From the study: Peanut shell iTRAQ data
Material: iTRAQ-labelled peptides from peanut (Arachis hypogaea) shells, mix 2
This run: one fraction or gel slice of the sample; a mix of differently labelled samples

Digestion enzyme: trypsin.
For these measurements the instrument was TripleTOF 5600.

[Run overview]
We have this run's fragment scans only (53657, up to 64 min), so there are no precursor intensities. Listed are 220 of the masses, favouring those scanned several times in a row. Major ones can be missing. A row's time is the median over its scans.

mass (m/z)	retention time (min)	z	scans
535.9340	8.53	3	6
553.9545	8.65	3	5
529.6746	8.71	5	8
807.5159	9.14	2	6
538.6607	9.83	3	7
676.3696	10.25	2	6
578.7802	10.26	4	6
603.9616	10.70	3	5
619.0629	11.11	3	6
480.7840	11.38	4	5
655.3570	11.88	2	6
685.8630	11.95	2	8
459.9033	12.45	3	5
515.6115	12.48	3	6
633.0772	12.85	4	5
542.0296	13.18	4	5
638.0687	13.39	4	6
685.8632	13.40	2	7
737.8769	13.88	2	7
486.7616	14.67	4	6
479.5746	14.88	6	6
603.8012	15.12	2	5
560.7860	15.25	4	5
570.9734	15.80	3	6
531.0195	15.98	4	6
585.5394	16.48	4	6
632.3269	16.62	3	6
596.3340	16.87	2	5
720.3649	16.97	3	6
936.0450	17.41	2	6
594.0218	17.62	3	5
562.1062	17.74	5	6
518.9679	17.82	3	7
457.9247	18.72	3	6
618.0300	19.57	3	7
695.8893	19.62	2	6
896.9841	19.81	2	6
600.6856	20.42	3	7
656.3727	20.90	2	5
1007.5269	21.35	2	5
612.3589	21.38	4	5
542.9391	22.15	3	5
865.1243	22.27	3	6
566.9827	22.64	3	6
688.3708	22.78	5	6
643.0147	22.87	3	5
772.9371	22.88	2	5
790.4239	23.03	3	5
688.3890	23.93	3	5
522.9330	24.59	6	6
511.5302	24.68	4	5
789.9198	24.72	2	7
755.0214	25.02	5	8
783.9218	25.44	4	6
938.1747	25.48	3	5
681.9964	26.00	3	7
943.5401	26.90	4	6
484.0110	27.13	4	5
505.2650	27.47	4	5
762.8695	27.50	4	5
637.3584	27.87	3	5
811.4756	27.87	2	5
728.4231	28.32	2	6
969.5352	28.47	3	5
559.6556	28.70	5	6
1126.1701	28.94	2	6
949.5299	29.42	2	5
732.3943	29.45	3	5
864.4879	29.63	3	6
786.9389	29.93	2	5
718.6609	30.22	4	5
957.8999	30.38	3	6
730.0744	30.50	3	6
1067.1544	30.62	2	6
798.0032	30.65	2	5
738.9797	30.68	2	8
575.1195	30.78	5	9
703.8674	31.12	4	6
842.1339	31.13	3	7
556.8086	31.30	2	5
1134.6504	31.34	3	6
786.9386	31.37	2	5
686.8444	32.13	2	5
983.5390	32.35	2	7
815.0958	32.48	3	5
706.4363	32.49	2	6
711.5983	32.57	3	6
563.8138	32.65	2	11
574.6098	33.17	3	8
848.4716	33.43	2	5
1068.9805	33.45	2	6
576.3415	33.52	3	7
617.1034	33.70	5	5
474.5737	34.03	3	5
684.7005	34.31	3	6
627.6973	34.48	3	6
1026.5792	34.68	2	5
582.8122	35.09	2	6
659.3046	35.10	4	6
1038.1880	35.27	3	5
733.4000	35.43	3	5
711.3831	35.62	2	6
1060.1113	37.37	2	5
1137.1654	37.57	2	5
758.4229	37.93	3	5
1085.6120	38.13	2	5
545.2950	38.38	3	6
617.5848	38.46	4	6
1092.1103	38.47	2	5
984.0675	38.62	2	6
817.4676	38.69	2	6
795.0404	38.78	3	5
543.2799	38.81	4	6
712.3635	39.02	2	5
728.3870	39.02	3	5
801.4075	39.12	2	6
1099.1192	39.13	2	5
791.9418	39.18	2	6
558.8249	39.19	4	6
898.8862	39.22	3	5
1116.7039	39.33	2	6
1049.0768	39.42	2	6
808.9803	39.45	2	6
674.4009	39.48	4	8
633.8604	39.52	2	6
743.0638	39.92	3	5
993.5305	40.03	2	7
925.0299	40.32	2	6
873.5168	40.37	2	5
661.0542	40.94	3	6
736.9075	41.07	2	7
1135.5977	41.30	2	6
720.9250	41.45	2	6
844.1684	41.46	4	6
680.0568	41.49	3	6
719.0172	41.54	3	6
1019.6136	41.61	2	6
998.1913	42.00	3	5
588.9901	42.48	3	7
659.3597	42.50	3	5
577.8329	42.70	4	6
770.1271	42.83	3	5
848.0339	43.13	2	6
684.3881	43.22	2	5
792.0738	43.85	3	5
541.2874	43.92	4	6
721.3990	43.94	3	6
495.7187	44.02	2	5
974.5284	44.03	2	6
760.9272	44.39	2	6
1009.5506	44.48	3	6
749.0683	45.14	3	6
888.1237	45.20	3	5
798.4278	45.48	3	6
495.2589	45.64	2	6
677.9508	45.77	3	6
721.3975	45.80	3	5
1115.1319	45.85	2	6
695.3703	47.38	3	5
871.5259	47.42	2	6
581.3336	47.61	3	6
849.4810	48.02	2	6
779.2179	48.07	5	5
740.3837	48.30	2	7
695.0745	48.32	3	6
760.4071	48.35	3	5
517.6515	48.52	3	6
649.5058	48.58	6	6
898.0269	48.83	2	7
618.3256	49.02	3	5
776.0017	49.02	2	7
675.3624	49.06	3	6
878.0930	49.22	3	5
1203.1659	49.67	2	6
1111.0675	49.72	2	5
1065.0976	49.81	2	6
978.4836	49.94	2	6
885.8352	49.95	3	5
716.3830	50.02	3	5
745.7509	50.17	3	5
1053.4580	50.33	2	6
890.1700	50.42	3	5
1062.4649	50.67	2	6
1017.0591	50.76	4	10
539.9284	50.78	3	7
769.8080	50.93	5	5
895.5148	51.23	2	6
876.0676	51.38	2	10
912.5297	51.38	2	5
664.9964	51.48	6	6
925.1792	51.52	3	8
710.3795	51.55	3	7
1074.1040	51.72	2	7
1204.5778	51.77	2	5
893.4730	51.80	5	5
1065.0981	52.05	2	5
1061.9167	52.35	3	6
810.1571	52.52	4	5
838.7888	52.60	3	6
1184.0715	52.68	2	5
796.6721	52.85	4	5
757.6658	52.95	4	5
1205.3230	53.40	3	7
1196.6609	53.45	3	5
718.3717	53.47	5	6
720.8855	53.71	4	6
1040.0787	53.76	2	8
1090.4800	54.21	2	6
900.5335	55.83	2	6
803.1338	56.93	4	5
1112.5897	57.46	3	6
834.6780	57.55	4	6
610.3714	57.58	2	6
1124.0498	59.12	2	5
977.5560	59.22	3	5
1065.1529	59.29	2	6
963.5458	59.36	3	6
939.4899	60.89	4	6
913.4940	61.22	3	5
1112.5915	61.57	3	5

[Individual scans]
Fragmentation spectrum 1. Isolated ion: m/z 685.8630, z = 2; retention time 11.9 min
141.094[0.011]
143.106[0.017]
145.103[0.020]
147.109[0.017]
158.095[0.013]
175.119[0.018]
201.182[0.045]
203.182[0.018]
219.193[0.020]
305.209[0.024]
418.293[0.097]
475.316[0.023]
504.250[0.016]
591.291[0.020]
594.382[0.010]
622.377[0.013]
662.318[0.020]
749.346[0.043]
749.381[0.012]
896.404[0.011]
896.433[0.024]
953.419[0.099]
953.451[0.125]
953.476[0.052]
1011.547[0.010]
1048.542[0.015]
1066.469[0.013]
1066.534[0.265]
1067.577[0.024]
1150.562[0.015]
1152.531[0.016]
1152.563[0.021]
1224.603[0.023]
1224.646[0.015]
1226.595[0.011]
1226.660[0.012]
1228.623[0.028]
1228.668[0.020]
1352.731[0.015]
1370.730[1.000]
Plausible peptides: {"(+304.21)-LGFSASGSAGGR": 0.99}
Peak assignments: y1 175.12; y6 504.25; y7 591.29; y8 662.32; y9 749.35; y10 896.43; y11 953.45; b1 418.29; b2 475.32; b3 622.38; b8 1011.55; y1-NH3 158.10; a3 594.38; parent 1370.73; whole tag 305.21

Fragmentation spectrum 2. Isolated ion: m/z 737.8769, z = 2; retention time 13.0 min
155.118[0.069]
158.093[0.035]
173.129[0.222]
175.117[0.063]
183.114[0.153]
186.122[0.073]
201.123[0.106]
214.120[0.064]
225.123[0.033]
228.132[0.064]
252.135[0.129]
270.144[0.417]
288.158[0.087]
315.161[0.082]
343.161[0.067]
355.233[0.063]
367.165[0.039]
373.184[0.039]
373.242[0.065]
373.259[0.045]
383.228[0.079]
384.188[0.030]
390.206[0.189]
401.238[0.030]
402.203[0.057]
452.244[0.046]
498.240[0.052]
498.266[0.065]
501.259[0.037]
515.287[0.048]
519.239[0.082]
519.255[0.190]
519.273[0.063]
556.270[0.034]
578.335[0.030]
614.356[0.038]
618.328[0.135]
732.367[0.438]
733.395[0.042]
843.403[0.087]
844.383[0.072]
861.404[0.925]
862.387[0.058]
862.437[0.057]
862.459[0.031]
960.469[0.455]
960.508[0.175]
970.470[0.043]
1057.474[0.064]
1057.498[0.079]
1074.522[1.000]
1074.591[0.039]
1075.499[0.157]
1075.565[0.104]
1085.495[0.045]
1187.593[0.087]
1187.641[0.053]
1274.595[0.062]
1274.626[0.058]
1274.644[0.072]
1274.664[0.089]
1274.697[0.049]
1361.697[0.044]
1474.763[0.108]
Plausible peptides: {"LSSINVENVETNR": 0.99}
Peak assignments: y1 175.12; y3 390.21; y4 519.26; y5 618.33; y6 732.37; y7 861.40; y8 960.47; y9 1074.52; y10 1187.59; y11 1274.63; b2 201.12; b3 288.16; b4 401.24; b5 515.29; b6 614.36; y1-NH3 158.09; y3-NH3 373.18; y7-H2O 843.40; y7-NH3 844.38; y9-NH3 1057.50; b2-H2O 183.11; b3-H2O 270.14; b4-H2O 383.23; a2 173.13; a4 373.24; NV-CO internal 186.12; NV internal 214.12; IN internal 228.13; NVE internal 343.16

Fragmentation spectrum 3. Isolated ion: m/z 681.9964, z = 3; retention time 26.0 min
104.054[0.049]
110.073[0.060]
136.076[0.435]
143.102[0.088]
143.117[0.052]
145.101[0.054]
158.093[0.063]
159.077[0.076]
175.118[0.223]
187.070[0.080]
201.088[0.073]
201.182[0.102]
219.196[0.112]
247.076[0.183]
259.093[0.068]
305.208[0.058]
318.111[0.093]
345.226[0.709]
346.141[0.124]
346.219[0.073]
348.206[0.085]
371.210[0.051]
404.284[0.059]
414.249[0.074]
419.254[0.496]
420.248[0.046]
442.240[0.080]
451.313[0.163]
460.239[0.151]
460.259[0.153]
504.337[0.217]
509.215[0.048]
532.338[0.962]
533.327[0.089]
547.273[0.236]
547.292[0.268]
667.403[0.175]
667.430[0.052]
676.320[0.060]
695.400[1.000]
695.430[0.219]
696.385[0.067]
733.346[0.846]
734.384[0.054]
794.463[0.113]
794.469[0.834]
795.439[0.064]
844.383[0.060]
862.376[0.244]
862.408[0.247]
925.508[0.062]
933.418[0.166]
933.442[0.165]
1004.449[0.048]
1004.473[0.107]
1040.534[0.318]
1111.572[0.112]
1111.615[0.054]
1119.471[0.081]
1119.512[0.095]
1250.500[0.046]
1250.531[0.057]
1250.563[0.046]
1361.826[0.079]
Plausible peptides: {"(+304.21)-NLYVMDAAEGESN(+0.98)GLR": 0.95}
Peak assignments: y1 175.12; y3 345.23; y6 676.32; y7 733.35; y8 862.38; y9 933.42; y10 1004.47; y12 1250.53; b1 419.25; b2 532.34; b3 695.40; b4 794.47; b5 925.51; b6 1040.53; b7 1111.57; y1-NH3 158.09; y4-H2O 442.24; y8-H2O 844.38; a2 504.34; a3 667.40; DA-CO internal 159.08; DA internal 187.07; AE internal 201.09; MD internal 247.08; MDA internal 318.11; VMD internal 346.14; Imm-M 104.05; Imm-Y 136.08

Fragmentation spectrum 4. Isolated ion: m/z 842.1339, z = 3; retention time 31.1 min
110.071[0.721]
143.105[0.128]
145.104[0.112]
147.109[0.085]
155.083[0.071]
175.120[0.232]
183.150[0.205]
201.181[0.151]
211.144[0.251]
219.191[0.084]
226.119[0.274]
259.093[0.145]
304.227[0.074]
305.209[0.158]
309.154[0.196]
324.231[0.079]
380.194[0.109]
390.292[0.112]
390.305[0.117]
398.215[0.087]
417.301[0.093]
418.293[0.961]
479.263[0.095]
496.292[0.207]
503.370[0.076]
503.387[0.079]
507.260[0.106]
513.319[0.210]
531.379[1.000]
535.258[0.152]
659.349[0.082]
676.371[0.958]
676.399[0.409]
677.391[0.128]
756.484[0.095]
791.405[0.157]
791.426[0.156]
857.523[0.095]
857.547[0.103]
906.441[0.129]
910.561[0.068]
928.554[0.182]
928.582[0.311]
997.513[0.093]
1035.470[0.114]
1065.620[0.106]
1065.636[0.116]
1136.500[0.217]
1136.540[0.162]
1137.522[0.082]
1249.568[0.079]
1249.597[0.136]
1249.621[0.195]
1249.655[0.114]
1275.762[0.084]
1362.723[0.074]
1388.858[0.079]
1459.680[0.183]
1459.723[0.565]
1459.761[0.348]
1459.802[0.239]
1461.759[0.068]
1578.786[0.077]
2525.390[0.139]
Plausible peptides: {"(+304.21)-LIPGATAHPLLTEDDYPQIR": 0.99}
Peak assignments: y1 175.12; y4 513.32; y5 676.37; y6 791.41; y7 906.44; y8 1035.47; y9 1136.54; y10 1249.60; y12 1459.76; y18^2 997.51; b1 418.29; b2 531.38; b5 756.48; b6 857.55; b7 928.58; b8 1065.64; b10 1275.76; b11 1388.86; y4-NH3 496.29; y5-NH3 659.35; y13-H2O 1578.79; b7-H2O 910.56; a1 390.31; a2 503.39; PG internal 155.08; IP-CO internal 183.15; IP internal 211.14; PQ internal 226.12; Imm-H 110.07

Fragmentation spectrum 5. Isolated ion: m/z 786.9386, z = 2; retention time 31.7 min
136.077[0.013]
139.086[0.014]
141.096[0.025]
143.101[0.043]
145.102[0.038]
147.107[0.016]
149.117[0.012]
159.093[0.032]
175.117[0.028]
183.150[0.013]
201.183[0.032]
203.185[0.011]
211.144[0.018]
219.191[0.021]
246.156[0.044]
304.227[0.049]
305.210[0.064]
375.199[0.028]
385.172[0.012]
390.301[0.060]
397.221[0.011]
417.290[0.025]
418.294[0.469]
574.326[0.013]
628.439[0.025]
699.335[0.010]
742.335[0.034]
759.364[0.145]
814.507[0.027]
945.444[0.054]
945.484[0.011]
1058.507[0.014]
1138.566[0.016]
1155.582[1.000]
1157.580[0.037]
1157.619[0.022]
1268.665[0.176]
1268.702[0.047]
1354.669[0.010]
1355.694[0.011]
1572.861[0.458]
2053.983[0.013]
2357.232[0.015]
Plausible peptides: {"(+304.21)-LPLWPSAEEAR": 0.99}
Peak assignments: y1 175.12; y2 246.16; y3 375.20; y7 759.36; y8 945.44; y9 1058.51; y10 1155.58; b1 418.29; b3 628.44; b4 814.51; y7-NH3 742.34; y10-NH3 1138.57; a1 390.30; parent 1572.86; PL-CO internal 183.15; PL internal 211.14; PSAE internal 385.17; PLW internal 397.22; Imm-W 159.09

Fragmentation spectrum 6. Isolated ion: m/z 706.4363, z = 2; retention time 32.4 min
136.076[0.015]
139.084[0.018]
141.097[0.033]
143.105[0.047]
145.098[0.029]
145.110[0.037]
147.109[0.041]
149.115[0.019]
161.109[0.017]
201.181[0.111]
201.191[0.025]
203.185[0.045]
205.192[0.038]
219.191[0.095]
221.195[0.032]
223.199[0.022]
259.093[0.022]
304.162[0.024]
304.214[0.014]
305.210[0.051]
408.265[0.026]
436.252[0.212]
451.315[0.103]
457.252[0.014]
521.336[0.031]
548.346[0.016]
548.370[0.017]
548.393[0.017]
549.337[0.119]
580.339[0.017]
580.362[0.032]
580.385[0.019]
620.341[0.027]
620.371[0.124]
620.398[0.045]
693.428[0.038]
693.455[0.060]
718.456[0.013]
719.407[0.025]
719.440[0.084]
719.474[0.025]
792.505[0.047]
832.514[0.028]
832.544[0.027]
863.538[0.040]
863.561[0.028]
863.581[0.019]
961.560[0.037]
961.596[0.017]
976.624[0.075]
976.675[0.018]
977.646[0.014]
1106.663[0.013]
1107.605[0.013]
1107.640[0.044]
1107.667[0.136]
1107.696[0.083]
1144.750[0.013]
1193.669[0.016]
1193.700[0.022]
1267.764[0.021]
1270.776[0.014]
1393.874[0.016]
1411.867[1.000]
Plausible peptides: {"(+304.21)-MLAVLEK(+304.21)": 0.99}
Peak assignments: y1 451.32; y2 580.36; y3 693.46; y4 792.51; y5 863.56; y6 976.62; b1 436.25; b2 549.34; b3 620.37; b4 719.44; b5 832.51; b6 961.56; a1 408.27; a2 521.34; parent 1411.87; whole tag 305.21

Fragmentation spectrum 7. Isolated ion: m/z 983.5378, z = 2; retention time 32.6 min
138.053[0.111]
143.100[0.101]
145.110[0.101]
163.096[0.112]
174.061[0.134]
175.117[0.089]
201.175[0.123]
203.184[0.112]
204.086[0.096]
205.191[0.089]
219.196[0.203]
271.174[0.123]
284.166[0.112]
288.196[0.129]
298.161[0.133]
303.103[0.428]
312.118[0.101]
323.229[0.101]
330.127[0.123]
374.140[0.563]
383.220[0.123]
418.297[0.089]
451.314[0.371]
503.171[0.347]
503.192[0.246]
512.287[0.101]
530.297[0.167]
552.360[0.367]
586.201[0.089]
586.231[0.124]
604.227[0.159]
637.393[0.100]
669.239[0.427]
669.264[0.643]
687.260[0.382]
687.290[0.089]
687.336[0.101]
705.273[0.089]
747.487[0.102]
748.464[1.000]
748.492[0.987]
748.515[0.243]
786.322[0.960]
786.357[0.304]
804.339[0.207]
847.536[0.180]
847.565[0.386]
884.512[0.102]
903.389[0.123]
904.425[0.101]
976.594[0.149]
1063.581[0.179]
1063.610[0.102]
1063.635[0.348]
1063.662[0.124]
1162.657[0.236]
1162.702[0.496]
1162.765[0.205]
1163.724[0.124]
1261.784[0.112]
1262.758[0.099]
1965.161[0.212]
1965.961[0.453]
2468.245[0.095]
Plausible peptides: {"(+42.01)-MEAETTVVSEVPVTK(+304.21)": 0.99}
Peak assignments: y1 451.31; y2 552.36; y4 748.49; y5 847.57; y6 976.59; y7 1063.64; y8 1162.70; y9 1261.78; b1 174.06; b2 303.10; b3 374.14; b4 503.17; b5 604.23; b6 705.27; b7 804.34; b6-H2O 687.26; b7-H2O 786.32

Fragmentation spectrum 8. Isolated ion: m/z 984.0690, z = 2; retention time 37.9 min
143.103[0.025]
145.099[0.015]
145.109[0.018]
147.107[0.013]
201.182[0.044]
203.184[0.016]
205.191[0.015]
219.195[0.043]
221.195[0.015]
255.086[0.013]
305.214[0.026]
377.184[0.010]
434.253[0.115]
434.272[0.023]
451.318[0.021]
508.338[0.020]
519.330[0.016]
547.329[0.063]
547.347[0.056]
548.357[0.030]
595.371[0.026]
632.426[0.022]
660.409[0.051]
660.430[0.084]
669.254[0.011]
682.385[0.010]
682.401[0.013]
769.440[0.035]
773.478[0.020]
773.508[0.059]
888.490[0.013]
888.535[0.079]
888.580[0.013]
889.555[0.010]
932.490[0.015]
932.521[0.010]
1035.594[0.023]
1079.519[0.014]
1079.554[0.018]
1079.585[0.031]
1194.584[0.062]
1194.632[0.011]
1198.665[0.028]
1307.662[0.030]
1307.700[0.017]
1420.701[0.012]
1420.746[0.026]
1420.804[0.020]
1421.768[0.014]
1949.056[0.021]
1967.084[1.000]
Plausible peptides: {"(+304.21)-ELLIDFYSSSGK(+304.21)": 0.99}
Peak assignments: y1 451.32; y2 508.34; y3 595.37; y4 682.40; y5 769.44; y6 932.49; y7 1079.55; y8 1194.58; y9 1307.66; y10 1420.75; b1 434.25; b2 547.35; b3 660.43; b4 773.51; b5 888.54; b6 1035.59; b7 1198.67; a3 632.43; parent 1967.08; whole tag 305.21

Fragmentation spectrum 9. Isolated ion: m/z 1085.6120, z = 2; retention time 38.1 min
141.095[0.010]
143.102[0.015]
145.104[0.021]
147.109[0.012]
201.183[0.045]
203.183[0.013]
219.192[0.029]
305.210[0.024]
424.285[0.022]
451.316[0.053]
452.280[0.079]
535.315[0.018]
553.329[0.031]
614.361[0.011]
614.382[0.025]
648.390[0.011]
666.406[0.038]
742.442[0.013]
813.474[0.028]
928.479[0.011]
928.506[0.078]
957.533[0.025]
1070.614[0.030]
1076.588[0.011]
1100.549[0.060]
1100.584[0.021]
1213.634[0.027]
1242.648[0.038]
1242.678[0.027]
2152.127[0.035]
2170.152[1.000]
Plausible peptides: {"(+304.21)-FTLFDGDISQQYK(+304.21)": 0.99}
Peak assignments: y1 451.32; y2 614.38; y3 742.44; y5 957.53; y6 1070.61; y8 1242.68; b1 452.28; b2 553.33; b3 666.41; b4 813.47; b5 928.51; b7 1100.55; b8 1213.63; b2-H2O 535.32; b3-H2O 648.39; a1 424.29; parent-H2O^2 1076.59; parent 2170.15; whole tag 305.21

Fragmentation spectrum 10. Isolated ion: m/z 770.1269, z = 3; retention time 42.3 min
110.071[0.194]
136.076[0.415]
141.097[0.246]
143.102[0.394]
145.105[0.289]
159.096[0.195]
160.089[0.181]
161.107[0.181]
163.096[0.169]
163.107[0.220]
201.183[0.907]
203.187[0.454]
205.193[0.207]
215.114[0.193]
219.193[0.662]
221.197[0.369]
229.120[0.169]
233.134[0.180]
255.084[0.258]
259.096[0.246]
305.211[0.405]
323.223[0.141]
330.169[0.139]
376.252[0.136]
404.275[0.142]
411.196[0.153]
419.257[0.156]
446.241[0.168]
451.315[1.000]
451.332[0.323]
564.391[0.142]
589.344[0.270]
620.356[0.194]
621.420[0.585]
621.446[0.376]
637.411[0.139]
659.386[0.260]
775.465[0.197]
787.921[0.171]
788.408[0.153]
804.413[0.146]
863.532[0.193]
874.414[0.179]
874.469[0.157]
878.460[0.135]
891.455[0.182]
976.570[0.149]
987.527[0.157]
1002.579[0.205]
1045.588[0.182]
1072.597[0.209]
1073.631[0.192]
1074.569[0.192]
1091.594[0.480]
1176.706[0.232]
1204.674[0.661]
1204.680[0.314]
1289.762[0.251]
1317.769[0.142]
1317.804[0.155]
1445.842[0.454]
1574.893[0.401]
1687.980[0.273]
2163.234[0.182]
Plausible peptides: {"(+304.21)-TVDRDLSLIQELGLK(+304.21)": 0.99}
Peak assignments: y1 451.32; y2 564.39; y3 621.42; b3 620.36; b5^2 446.24; b7 1091.59; b8 1204.68; b9 1317.77; b9^2 659.39; b10 1445.84; b11 1574.89; b12 1687.98; b5-NH3 874.47; b6-NH3 987.53; b7-NH3 1074.57; a9 1289.76; whole tag 305.21

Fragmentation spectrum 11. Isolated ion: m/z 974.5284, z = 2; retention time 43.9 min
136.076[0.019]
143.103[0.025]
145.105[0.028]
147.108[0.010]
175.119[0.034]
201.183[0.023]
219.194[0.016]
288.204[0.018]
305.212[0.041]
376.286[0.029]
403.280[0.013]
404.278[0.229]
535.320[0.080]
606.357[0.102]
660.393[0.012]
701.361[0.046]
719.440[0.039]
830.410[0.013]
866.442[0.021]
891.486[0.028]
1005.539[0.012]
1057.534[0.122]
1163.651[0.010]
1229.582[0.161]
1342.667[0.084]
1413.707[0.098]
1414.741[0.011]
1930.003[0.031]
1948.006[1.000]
Plausible peptides: {"(+304.21)-VMAIGDNIETYYVR": 0.99}
Peak assignments: y1 175.12; y5 701.36; y6 830.41; y8 1057.53; y10 1229.58; y11 1342.67; y12 1413.71; b1 404.28; b2 535.32; b3 606.36; b4 719.44; b6 891.49; b7 1005.54; a1 376.29; Imm-Y 136.08; whole tag 305.21

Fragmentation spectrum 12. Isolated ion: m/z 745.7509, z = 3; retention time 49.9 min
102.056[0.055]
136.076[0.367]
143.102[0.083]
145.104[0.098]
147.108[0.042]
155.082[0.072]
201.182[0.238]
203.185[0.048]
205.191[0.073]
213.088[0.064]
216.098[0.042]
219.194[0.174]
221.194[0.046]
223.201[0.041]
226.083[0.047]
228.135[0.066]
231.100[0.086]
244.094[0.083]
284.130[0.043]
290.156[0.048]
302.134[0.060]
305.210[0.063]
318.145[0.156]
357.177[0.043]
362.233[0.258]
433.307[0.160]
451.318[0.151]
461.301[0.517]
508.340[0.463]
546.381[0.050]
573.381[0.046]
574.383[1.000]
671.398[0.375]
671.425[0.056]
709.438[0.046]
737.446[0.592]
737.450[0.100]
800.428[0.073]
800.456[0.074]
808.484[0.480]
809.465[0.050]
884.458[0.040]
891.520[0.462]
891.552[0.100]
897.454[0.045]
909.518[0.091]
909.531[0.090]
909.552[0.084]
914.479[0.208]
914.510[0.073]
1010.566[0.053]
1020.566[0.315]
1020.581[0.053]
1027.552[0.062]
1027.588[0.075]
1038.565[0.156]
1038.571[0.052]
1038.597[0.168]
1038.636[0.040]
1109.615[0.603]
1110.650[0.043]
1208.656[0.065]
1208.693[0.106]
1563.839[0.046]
Plausible peptides: {"(+304.21)-GVLYATEAVLNEYGK(+304.21)": 0.99}
Peak assignments: y1 451.32; y2 508.34; y3 671.40; y4 800.46; y5 914.48; y6 1027.59; b1 362.23; b2 461.30; b3 574.38; b4 737.45; b5 808.48; b6 909.53; b7 1038.57; b8 1109.62; b9 1208.69; y5-NH3 897.45; b6-H2O 891.52; b7-H2O 1020.57; a2 433.31; a3 546.38; NE-CO internal 216.10; NE-H2O internal 226.08; LN internal 228.14; NE internal 244.09; ATE internal 302.13; LNE internal 357.18; Imm-E 102.06; Imm-Y 136.08; whole tag 305.21

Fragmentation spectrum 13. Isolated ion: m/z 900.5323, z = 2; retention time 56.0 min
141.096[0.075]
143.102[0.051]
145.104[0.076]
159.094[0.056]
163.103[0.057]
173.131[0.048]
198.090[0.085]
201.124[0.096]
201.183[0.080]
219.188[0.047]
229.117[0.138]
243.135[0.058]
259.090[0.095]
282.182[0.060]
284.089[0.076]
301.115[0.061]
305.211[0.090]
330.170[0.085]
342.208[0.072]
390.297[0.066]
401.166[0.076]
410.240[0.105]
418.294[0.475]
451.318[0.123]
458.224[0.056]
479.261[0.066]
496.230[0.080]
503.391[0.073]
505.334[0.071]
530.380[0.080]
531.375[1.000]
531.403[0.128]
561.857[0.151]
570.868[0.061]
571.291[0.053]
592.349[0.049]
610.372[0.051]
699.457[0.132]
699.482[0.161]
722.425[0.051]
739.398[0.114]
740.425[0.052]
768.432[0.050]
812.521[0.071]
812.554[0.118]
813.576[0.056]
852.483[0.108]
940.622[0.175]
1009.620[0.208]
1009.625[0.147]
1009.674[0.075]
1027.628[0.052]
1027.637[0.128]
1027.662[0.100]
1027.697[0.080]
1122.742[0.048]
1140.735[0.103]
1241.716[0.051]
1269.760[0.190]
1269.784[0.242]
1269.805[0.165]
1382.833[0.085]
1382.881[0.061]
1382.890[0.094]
Plausible peptides: {"(+304.21)-LIPAIQSIEIVEGN": 0.99}
Peak assignments: b1 418.29; b2 531.38; b4 699.48; b5 812.55; b6 940.62; b7 1027.64; b8 1140.74; b9 1269.76; b10 1382.83; y3-H2O 301.12; y4-NH3 401.17; b7-H2O 1009.63; a1 390.30; a2 503.39; SI internal 201.12; VE internal 229.12; IE internal 243.14; PAIQ internal 410.24; QSIE internal 458.22; whole tag 305.21

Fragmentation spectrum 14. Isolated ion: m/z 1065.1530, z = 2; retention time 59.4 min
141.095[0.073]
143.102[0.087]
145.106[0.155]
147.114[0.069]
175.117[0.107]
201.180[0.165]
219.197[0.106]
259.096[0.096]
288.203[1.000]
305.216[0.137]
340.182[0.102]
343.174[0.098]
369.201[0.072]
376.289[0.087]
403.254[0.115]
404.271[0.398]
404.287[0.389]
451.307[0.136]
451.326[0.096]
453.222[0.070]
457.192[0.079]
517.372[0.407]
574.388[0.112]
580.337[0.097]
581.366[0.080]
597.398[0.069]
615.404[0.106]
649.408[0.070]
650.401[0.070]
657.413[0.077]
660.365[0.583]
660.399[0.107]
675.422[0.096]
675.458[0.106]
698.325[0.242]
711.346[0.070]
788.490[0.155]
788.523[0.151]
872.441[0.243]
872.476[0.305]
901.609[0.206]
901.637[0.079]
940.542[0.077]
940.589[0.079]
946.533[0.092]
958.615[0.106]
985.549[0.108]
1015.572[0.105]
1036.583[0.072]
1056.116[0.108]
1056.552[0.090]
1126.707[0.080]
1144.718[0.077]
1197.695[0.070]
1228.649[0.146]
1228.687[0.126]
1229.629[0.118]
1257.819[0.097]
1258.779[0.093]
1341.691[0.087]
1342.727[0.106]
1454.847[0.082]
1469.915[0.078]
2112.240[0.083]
Plausible peptides: {"(+304.21)-VIGTLLGSVLPDGTVDIR": 0.99}
Peak assignments: y1 175.12; y2 288.20; y6 660.37; y8 872.44; y9 985.55; y12 1228.65; y14 1454.85; b1 404.29; b2 517.37; b3 574.39; b4 675.42; b5 788.52; b6 901.61; b7 958.62; b9 1144.72; b10 1257.82; b12 1469.92; b4-H2O 657.41; b9-H2O 1126.71; a1 376.29; parent-H2O^2 1056.12; whole tag 305.22

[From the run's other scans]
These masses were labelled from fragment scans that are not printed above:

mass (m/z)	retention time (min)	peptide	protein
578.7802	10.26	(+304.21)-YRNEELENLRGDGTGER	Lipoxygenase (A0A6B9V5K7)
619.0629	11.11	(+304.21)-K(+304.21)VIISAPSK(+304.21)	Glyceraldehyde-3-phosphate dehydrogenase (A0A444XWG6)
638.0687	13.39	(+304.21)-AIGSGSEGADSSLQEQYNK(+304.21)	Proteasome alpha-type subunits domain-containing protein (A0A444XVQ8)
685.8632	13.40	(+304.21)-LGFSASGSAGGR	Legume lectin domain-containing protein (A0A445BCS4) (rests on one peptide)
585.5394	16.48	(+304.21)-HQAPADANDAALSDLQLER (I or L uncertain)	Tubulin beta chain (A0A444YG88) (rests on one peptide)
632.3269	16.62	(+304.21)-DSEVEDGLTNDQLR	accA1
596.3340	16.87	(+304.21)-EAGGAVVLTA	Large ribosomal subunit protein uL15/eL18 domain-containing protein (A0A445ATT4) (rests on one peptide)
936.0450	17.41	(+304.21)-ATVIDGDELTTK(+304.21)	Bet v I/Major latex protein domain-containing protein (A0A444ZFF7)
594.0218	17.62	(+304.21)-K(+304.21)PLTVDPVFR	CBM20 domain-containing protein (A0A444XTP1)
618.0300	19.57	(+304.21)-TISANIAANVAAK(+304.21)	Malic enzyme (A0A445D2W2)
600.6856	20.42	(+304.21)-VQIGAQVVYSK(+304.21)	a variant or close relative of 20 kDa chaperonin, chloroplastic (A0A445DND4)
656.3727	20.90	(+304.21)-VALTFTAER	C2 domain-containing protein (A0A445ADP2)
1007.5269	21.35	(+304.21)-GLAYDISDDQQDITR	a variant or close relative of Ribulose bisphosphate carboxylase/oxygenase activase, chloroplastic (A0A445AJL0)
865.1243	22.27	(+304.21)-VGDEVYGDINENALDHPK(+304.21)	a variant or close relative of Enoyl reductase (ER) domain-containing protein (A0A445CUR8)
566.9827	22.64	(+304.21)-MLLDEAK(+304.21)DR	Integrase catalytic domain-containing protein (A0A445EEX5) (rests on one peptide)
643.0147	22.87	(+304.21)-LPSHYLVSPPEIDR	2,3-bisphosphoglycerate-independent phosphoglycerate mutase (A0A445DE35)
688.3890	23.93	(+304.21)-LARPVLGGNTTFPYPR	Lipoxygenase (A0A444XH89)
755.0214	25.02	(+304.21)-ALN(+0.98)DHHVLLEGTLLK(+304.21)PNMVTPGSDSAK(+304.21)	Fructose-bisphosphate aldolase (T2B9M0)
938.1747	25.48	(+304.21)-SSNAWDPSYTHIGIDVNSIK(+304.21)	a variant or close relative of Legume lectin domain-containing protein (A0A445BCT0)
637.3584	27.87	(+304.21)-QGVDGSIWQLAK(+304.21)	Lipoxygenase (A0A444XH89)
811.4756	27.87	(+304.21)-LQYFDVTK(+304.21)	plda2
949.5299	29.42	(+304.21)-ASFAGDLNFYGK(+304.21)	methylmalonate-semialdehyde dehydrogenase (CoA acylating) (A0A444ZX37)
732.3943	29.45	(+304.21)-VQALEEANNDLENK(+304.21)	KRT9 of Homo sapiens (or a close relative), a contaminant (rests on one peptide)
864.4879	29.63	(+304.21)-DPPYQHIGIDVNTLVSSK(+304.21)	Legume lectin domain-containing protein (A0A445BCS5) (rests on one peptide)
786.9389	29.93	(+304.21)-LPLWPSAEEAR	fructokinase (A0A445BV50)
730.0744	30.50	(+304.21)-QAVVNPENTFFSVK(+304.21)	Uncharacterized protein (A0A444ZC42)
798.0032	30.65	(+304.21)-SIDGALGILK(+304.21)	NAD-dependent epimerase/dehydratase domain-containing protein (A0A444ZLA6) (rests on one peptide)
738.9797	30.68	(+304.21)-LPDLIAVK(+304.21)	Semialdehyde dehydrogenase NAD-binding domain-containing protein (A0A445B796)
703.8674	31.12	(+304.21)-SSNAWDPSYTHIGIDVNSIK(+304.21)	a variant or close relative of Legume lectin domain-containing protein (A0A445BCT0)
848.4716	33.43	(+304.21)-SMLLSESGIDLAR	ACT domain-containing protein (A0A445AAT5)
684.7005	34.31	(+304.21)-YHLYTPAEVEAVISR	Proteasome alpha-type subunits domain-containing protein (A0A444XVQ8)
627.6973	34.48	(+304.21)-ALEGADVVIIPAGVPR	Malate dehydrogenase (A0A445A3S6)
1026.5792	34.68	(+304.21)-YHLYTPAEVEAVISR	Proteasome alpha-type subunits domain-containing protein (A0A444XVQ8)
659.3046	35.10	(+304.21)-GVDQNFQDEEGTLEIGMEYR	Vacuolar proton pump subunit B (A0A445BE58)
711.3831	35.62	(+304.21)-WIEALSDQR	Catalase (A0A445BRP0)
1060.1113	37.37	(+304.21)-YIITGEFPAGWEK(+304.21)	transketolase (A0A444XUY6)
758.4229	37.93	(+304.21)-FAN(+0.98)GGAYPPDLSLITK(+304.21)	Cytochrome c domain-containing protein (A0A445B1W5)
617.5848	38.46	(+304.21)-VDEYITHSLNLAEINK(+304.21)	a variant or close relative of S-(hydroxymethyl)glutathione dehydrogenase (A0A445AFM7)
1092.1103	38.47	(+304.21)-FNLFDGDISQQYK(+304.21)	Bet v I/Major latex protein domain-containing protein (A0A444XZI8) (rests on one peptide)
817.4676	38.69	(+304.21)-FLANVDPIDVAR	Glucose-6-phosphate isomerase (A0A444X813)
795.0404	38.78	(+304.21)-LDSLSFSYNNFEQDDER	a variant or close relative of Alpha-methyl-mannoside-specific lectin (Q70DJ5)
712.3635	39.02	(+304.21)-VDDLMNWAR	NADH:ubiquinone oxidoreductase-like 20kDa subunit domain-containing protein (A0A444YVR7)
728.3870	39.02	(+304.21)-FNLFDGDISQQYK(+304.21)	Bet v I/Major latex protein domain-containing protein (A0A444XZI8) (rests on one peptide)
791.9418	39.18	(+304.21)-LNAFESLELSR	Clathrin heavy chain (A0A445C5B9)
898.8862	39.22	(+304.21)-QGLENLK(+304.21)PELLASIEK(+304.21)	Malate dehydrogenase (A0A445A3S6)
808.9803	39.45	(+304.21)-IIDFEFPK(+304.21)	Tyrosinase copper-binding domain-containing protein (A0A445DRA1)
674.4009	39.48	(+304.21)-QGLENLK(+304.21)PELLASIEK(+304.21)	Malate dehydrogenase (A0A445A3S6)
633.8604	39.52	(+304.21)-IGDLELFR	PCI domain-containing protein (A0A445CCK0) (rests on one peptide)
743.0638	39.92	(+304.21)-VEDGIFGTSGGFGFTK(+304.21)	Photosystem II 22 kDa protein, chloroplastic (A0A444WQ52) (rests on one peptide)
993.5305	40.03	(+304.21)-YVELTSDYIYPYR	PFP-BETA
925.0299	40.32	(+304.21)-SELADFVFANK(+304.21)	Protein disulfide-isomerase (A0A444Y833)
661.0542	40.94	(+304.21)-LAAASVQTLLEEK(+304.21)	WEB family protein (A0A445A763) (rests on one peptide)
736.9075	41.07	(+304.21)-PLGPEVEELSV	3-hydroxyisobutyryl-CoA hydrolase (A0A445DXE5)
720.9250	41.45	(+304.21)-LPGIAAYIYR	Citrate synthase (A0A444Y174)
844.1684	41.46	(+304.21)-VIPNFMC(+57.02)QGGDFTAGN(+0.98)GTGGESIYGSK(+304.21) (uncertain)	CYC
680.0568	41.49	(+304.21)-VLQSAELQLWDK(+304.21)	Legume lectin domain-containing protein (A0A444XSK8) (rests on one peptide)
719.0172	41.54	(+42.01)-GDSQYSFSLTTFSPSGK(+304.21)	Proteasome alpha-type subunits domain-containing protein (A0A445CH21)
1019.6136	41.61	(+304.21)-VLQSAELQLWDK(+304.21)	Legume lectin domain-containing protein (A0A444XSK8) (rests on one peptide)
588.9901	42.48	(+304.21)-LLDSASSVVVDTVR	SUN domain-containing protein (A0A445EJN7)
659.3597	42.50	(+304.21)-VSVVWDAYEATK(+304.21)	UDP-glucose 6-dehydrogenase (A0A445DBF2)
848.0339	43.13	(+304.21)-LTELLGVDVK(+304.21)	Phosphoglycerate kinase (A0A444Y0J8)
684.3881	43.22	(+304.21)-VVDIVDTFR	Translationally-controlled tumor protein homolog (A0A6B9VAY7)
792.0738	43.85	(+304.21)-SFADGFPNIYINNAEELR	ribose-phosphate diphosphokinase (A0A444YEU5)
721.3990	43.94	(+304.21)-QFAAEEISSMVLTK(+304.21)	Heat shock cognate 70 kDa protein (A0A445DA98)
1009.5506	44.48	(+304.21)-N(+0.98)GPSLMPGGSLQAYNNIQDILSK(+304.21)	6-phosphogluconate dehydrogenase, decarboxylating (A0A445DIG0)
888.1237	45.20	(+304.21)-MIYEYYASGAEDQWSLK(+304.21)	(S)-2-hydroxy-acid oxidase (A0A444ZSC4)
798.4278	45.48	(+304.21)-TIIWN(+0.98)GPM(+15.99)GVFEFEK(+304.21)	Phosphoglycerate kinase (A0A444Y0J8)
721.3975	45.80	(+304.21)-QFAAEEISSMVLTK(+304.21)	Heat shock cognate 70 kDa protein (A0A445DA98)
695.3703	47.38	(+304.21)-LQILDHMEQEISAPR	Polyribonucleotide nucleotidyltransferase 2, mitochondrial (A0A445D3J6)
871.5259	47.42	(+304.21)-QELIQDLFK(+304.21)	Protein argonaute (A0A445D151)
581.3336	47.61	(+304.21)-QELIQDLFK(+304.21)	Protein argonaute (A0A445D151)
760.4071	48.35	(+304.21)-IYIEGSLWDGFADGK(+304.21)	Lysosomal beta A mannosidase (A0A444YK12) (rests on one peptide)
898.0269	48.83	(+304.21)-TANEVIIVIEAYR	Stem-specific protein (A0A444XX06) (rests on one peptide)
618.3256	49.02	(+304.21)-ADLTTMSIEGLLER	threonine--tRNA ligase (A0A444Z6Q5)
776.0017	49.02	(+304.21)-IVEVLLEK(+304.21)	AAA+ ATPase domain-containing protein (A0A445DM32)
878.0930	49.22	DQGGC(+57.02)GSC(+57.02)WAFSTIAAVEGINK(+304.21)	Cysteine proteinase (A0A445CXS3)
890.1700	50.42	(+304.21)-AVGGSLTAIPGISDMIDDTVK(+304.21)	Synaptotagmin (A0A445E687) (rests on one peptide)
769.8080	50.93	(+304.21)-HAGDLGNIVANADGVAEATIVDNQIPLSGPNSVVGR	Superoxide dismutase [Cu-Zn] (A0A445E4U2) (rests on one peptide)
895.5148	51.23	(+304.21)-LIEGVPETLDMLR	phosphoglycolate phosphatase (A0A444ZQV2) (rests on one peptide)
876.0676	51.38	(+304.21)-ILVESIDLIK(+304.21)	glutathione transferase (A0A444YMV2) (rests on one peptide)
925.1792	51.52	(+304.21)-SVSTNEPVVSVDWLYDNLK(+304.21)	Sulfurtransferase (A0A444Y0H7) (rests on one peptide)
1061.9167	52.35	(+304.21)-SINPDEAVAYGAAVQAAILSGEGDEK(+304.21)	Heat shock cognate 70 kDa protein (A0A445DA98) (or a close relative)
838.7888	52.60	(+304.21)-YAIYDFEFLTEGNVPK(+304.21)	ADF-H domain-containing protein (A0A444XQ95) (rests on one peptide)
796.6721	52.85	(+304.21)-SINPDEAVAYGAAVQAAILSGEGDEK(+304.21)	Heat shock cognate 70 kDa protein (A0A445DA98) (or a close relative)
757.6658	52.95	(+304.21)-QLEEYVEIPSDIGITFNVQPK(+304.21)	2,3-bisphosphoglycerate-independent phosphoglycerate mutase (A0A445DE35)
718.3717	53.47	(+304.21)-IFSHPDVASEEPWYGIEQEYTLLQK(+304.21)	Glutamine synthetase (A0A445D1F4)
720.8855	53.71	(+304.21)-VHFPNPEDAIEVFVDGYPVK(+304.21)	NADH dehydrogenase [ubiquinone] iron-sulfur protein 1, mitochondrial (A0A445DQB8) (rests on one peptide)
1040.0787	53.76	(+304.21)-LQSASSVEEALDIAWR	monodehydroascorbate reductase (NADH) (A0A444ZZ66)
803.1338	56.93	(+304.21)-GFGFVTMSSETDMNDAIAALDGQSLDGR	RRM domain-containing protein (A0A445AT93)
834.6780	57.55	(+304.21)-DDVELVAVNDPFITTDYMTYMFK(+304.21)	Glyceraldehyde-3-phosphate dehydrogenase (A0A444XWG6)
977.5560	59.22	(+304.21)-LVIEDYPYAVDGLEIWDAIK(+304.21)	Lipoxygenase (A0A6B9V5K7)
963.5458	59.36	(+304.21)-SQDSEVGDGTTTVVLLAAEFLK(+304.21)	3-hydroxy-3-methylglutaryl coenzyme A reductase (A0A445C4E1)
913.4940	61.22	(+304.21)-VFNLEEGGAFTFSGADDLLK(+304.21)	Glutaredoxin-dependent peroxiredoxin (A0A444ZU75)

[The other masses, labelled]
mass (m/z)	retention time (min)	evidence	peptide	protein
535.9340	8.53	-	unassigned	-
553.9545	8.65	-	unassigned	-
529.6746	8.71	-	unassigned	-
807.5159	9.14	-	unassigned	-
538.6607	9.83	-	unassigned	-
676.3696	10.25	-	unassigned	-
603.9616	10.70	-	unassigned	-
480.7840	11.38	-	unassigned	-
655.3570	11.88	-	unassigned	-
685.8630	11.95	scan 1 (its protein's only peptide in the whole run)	(+304.21)-LGFSASGSAGGR	Legume lectin domain-containing protein (A0A445BCS4) (rests on one peptide)
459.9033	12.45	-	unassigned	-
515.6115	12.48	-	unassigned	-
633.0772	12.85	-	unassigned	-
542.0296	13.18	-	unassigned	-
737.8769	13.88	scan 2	LSSINVENVETNR	Fructose-bisphosphate aldolase (T2B9M0)
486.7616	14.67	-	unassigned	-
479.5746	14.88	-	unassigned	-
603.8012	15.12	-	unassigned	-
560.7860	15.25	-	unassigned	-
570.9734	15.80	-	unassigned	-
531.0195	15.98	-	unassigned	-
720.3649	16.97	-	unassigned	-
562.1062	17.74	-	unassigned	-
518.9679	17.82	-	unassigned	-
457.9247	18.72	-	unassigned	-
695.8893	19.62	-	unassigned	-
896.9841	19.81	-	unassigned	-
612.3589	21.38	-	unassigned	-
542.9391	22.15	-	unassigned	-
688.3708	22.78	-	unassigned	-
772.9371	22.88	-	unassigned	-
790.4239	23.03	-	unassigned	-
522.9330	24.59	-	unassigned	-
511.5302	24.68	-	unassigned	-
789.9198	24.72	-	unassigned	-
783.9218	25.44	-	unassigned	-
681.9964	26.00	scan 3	(+304.21)-NLYVMDAAEGESN(+0.98)GLR	Dipeptidylpeptidase IV N-terminal domain-containing protein (A0A445BT13)
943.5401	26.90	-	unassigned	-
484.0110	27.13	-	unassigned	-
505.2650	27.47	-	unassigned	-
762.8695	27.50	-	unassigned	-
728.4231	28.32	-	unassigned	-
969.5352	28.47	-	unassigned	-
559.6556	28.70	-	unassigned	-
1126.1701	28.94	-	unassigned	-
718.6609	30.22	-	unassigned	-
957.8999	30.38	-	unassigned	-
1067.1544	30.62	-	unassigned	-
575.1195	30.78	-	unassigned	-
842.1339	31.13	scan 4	(+304.21)-LIPGATAHPLLTEDDYPQIR	a variant or close relative of Amine oxidase (A0A445ELD2)
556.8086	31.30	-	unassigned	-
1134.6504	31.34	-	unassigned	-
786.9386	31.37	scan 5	(+304.21)-LPLWPSAEEAR	fructokinase (A0A445BV50)
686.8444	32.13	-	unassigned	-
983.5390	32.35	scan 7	(+42.01)-MEAETTVVSEVPVTK(+304.21)	WIT1/2 N-terminal helical bundle domain-containing protein (A0A445E2K3)
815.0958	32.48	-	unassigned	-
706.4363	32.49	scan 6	(+304.21)-MLAVLEK(+304.21)	5-methyltetrahydropteroyltriglutamate--homocysteine S-methyltransferase (A0A444YR86)
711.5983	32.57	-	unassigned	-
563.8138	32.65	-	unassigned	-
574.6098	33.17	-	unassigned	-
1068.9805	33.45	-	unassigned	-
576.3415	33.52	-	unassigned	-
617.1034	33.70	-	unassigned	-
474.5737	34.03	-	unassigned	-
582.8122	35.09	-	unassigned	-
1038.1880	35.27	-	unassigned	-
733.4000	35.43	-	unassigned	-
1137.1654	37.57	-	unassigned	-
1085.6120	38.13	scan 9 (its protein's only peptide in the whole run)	(+304.21)-FTLFDGDISQQYK(+304.21)	Bet v I/Major latex protein domain-containing protein (A0A444XZI9) (rests on one peptide)
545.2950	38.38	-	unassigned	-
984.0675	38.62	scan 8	(+304.21)-ELLIDFYSSSGK(+304.21)	Protein argonaute (A0A445C479)
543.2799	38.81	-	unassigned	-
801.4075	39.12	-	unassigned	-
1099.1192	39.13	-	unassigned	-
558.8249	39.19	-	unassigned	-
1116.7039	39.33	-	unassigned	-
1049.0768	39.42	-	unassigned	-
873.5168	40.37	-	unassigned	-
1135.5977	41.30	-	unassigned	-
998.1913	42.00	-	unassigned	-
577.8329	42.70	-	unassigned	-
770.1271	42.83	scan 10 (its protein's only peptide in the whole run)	(+304.21)-TVDRDLSLIQELGLK(+304.21)	persulfide dioxygenase (A0A445CHM7) (rests on one peptide)
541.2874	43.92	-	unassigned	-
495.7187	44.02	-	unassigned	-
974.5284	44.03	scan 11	(+304.21)-VMAIGDNIETYYVR	Uncharacterized protein (A0A445D4P4)
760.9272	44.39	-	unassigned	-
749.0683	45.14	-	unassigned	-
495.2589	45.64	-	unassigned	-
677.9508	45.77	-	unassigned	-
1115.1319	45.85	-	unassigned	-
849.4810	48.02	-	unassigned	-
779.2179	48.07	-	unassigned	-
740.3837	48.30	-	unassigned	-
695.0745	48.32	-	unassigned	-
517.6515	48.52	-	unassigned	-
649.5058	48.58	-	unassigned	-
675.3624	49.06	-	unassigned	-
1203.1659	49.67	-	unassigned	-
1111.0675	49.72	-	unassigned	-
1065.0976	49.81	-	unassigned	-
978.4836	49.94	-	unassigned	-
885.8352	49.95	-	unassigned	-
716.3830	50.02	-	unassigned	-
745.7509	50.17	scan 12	(+304.21)-GVLYATEAVLNEYGK(+304.21)	a variant or close relative of Glutamate dehydrogenase (A0A445ARZ8)
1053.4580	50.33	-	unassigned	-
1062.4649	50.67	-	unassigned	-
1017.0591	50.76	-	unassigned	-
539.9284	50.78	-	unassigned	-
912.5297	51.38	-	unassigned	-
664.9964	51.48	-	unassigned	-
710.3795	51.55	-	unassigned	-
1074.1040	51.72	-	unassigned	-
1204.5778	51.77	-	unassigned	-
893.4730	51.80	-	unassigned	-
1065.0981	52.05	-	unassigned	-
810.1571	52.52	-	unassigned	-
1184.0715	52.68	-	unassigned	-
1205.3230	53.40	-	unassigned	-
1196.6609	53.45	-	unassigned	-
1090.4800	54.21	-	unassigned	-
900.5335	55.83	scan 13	(+304.21)-LIPAIQSIEIVEGN	a variant or close relative of Bet v I/Major latex protein domain-containing protein (A0A444ZFF7)
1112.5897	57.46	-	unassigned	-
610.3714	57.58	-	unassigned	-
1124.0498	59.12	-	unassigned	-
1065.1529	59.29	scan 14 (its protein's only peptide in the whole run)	(+304.21)-VIGTLLGSVLPDGTVDIR	Eukaryotic translation initiation factor 3 subunit F (A0A444X2Q0) (rests on one peptide)
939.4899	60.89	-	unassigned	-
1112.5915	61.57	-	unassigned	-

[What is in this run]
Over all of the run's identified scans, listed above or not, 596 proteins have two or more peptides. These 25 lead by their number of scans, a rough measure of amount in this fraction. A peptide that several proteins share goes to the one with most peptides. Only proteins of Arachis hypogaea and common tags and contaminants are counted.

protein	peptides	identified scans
Alpha-methyl-mannoside-specific lectin (Q70DJ5)	9	564
Glyceraldehyde-3-phosphate dehydrogenase (Ahy_B08g088981, A0A444XWG6)	9	165
Heat shock cognate 70 kDa protein (Ahy_A04g017187, A0A445DA98)	24	139
Lipoxygenase (DS421_19g647410, A0A6B9V5K7)	17	101
Legume lectin domain-containing protein (Ahy_A09g041451, A0A445BCT0)	13	101
Ribulose bisphosphate carboxylase large chain (Ahy_B02g059664, A0A445AH34)	5	75
Legume lectin domain-containing protein (Ahy_A09g041438, A0A445BCR7)	5	70
Vacuolar proton pump subunit B (Ahy_A09g041904, A0A445BE58)	4	58
Malic enzyme (Ahy_A05g023259, A0A445D2W2)	12	47
Phosphoglycerate kinase (Ahy_B08g090732, A0A444Y0J8)	7	47
Uncharacterized protein (Ahy_A05g023646, A0A445D4P4)	4	45
Bet v I/Major latex protein domain-containing protein (Ahy_B04g070188, A0A444ZFF7)	10	44
transketolase (Ahy_B09g099515, A0A444XUY6)	6	36
33 kDa subunit of oxygen evolving system of photosystem II (Ahy_A01g004653, A0A445EWR5)	5	35
monodehydroascorbate reductase (NADH) (Ahy_B03g064228, A0A444ZZ66)	4	35
Proteasome alpha-type subunits domain-containing protein (Ahy_B09g099764, A0A444XVQ8)	3	35
Tr-type G domain-containing protein (Ahy_B08g091358, A0A444Y212)	7	31
5-methyltetrahydropteroyltriglutamate--homocysteine S-methyltransferase (Ahy_B06g084100, A0A444YR86)	10	30
ATP synthase subunit beta, chloroplastic (atpB, A0A191UJ49)	8	29
WIT1/2 N-terminal helical bundle domain-containing protein (Ahy_A03g016214, A0A445E2K3)	7	29
Peptidyl-prolyl cis-trans isomerase (CYC, G9HPX8)	2	29
Protein disulfide-isomerase (Ahy_B08g094091, A0A444Y833)	5	28
malate dehydrogenase (Ahy_B09g097821, A0A444XPX7)	6	27
Malate dehydrogenase (Ahy_B03g066347, A0A445A3S6)	4	27
Lipoxygenase (Ahy_B09g095845, A0A444XH89)	8	25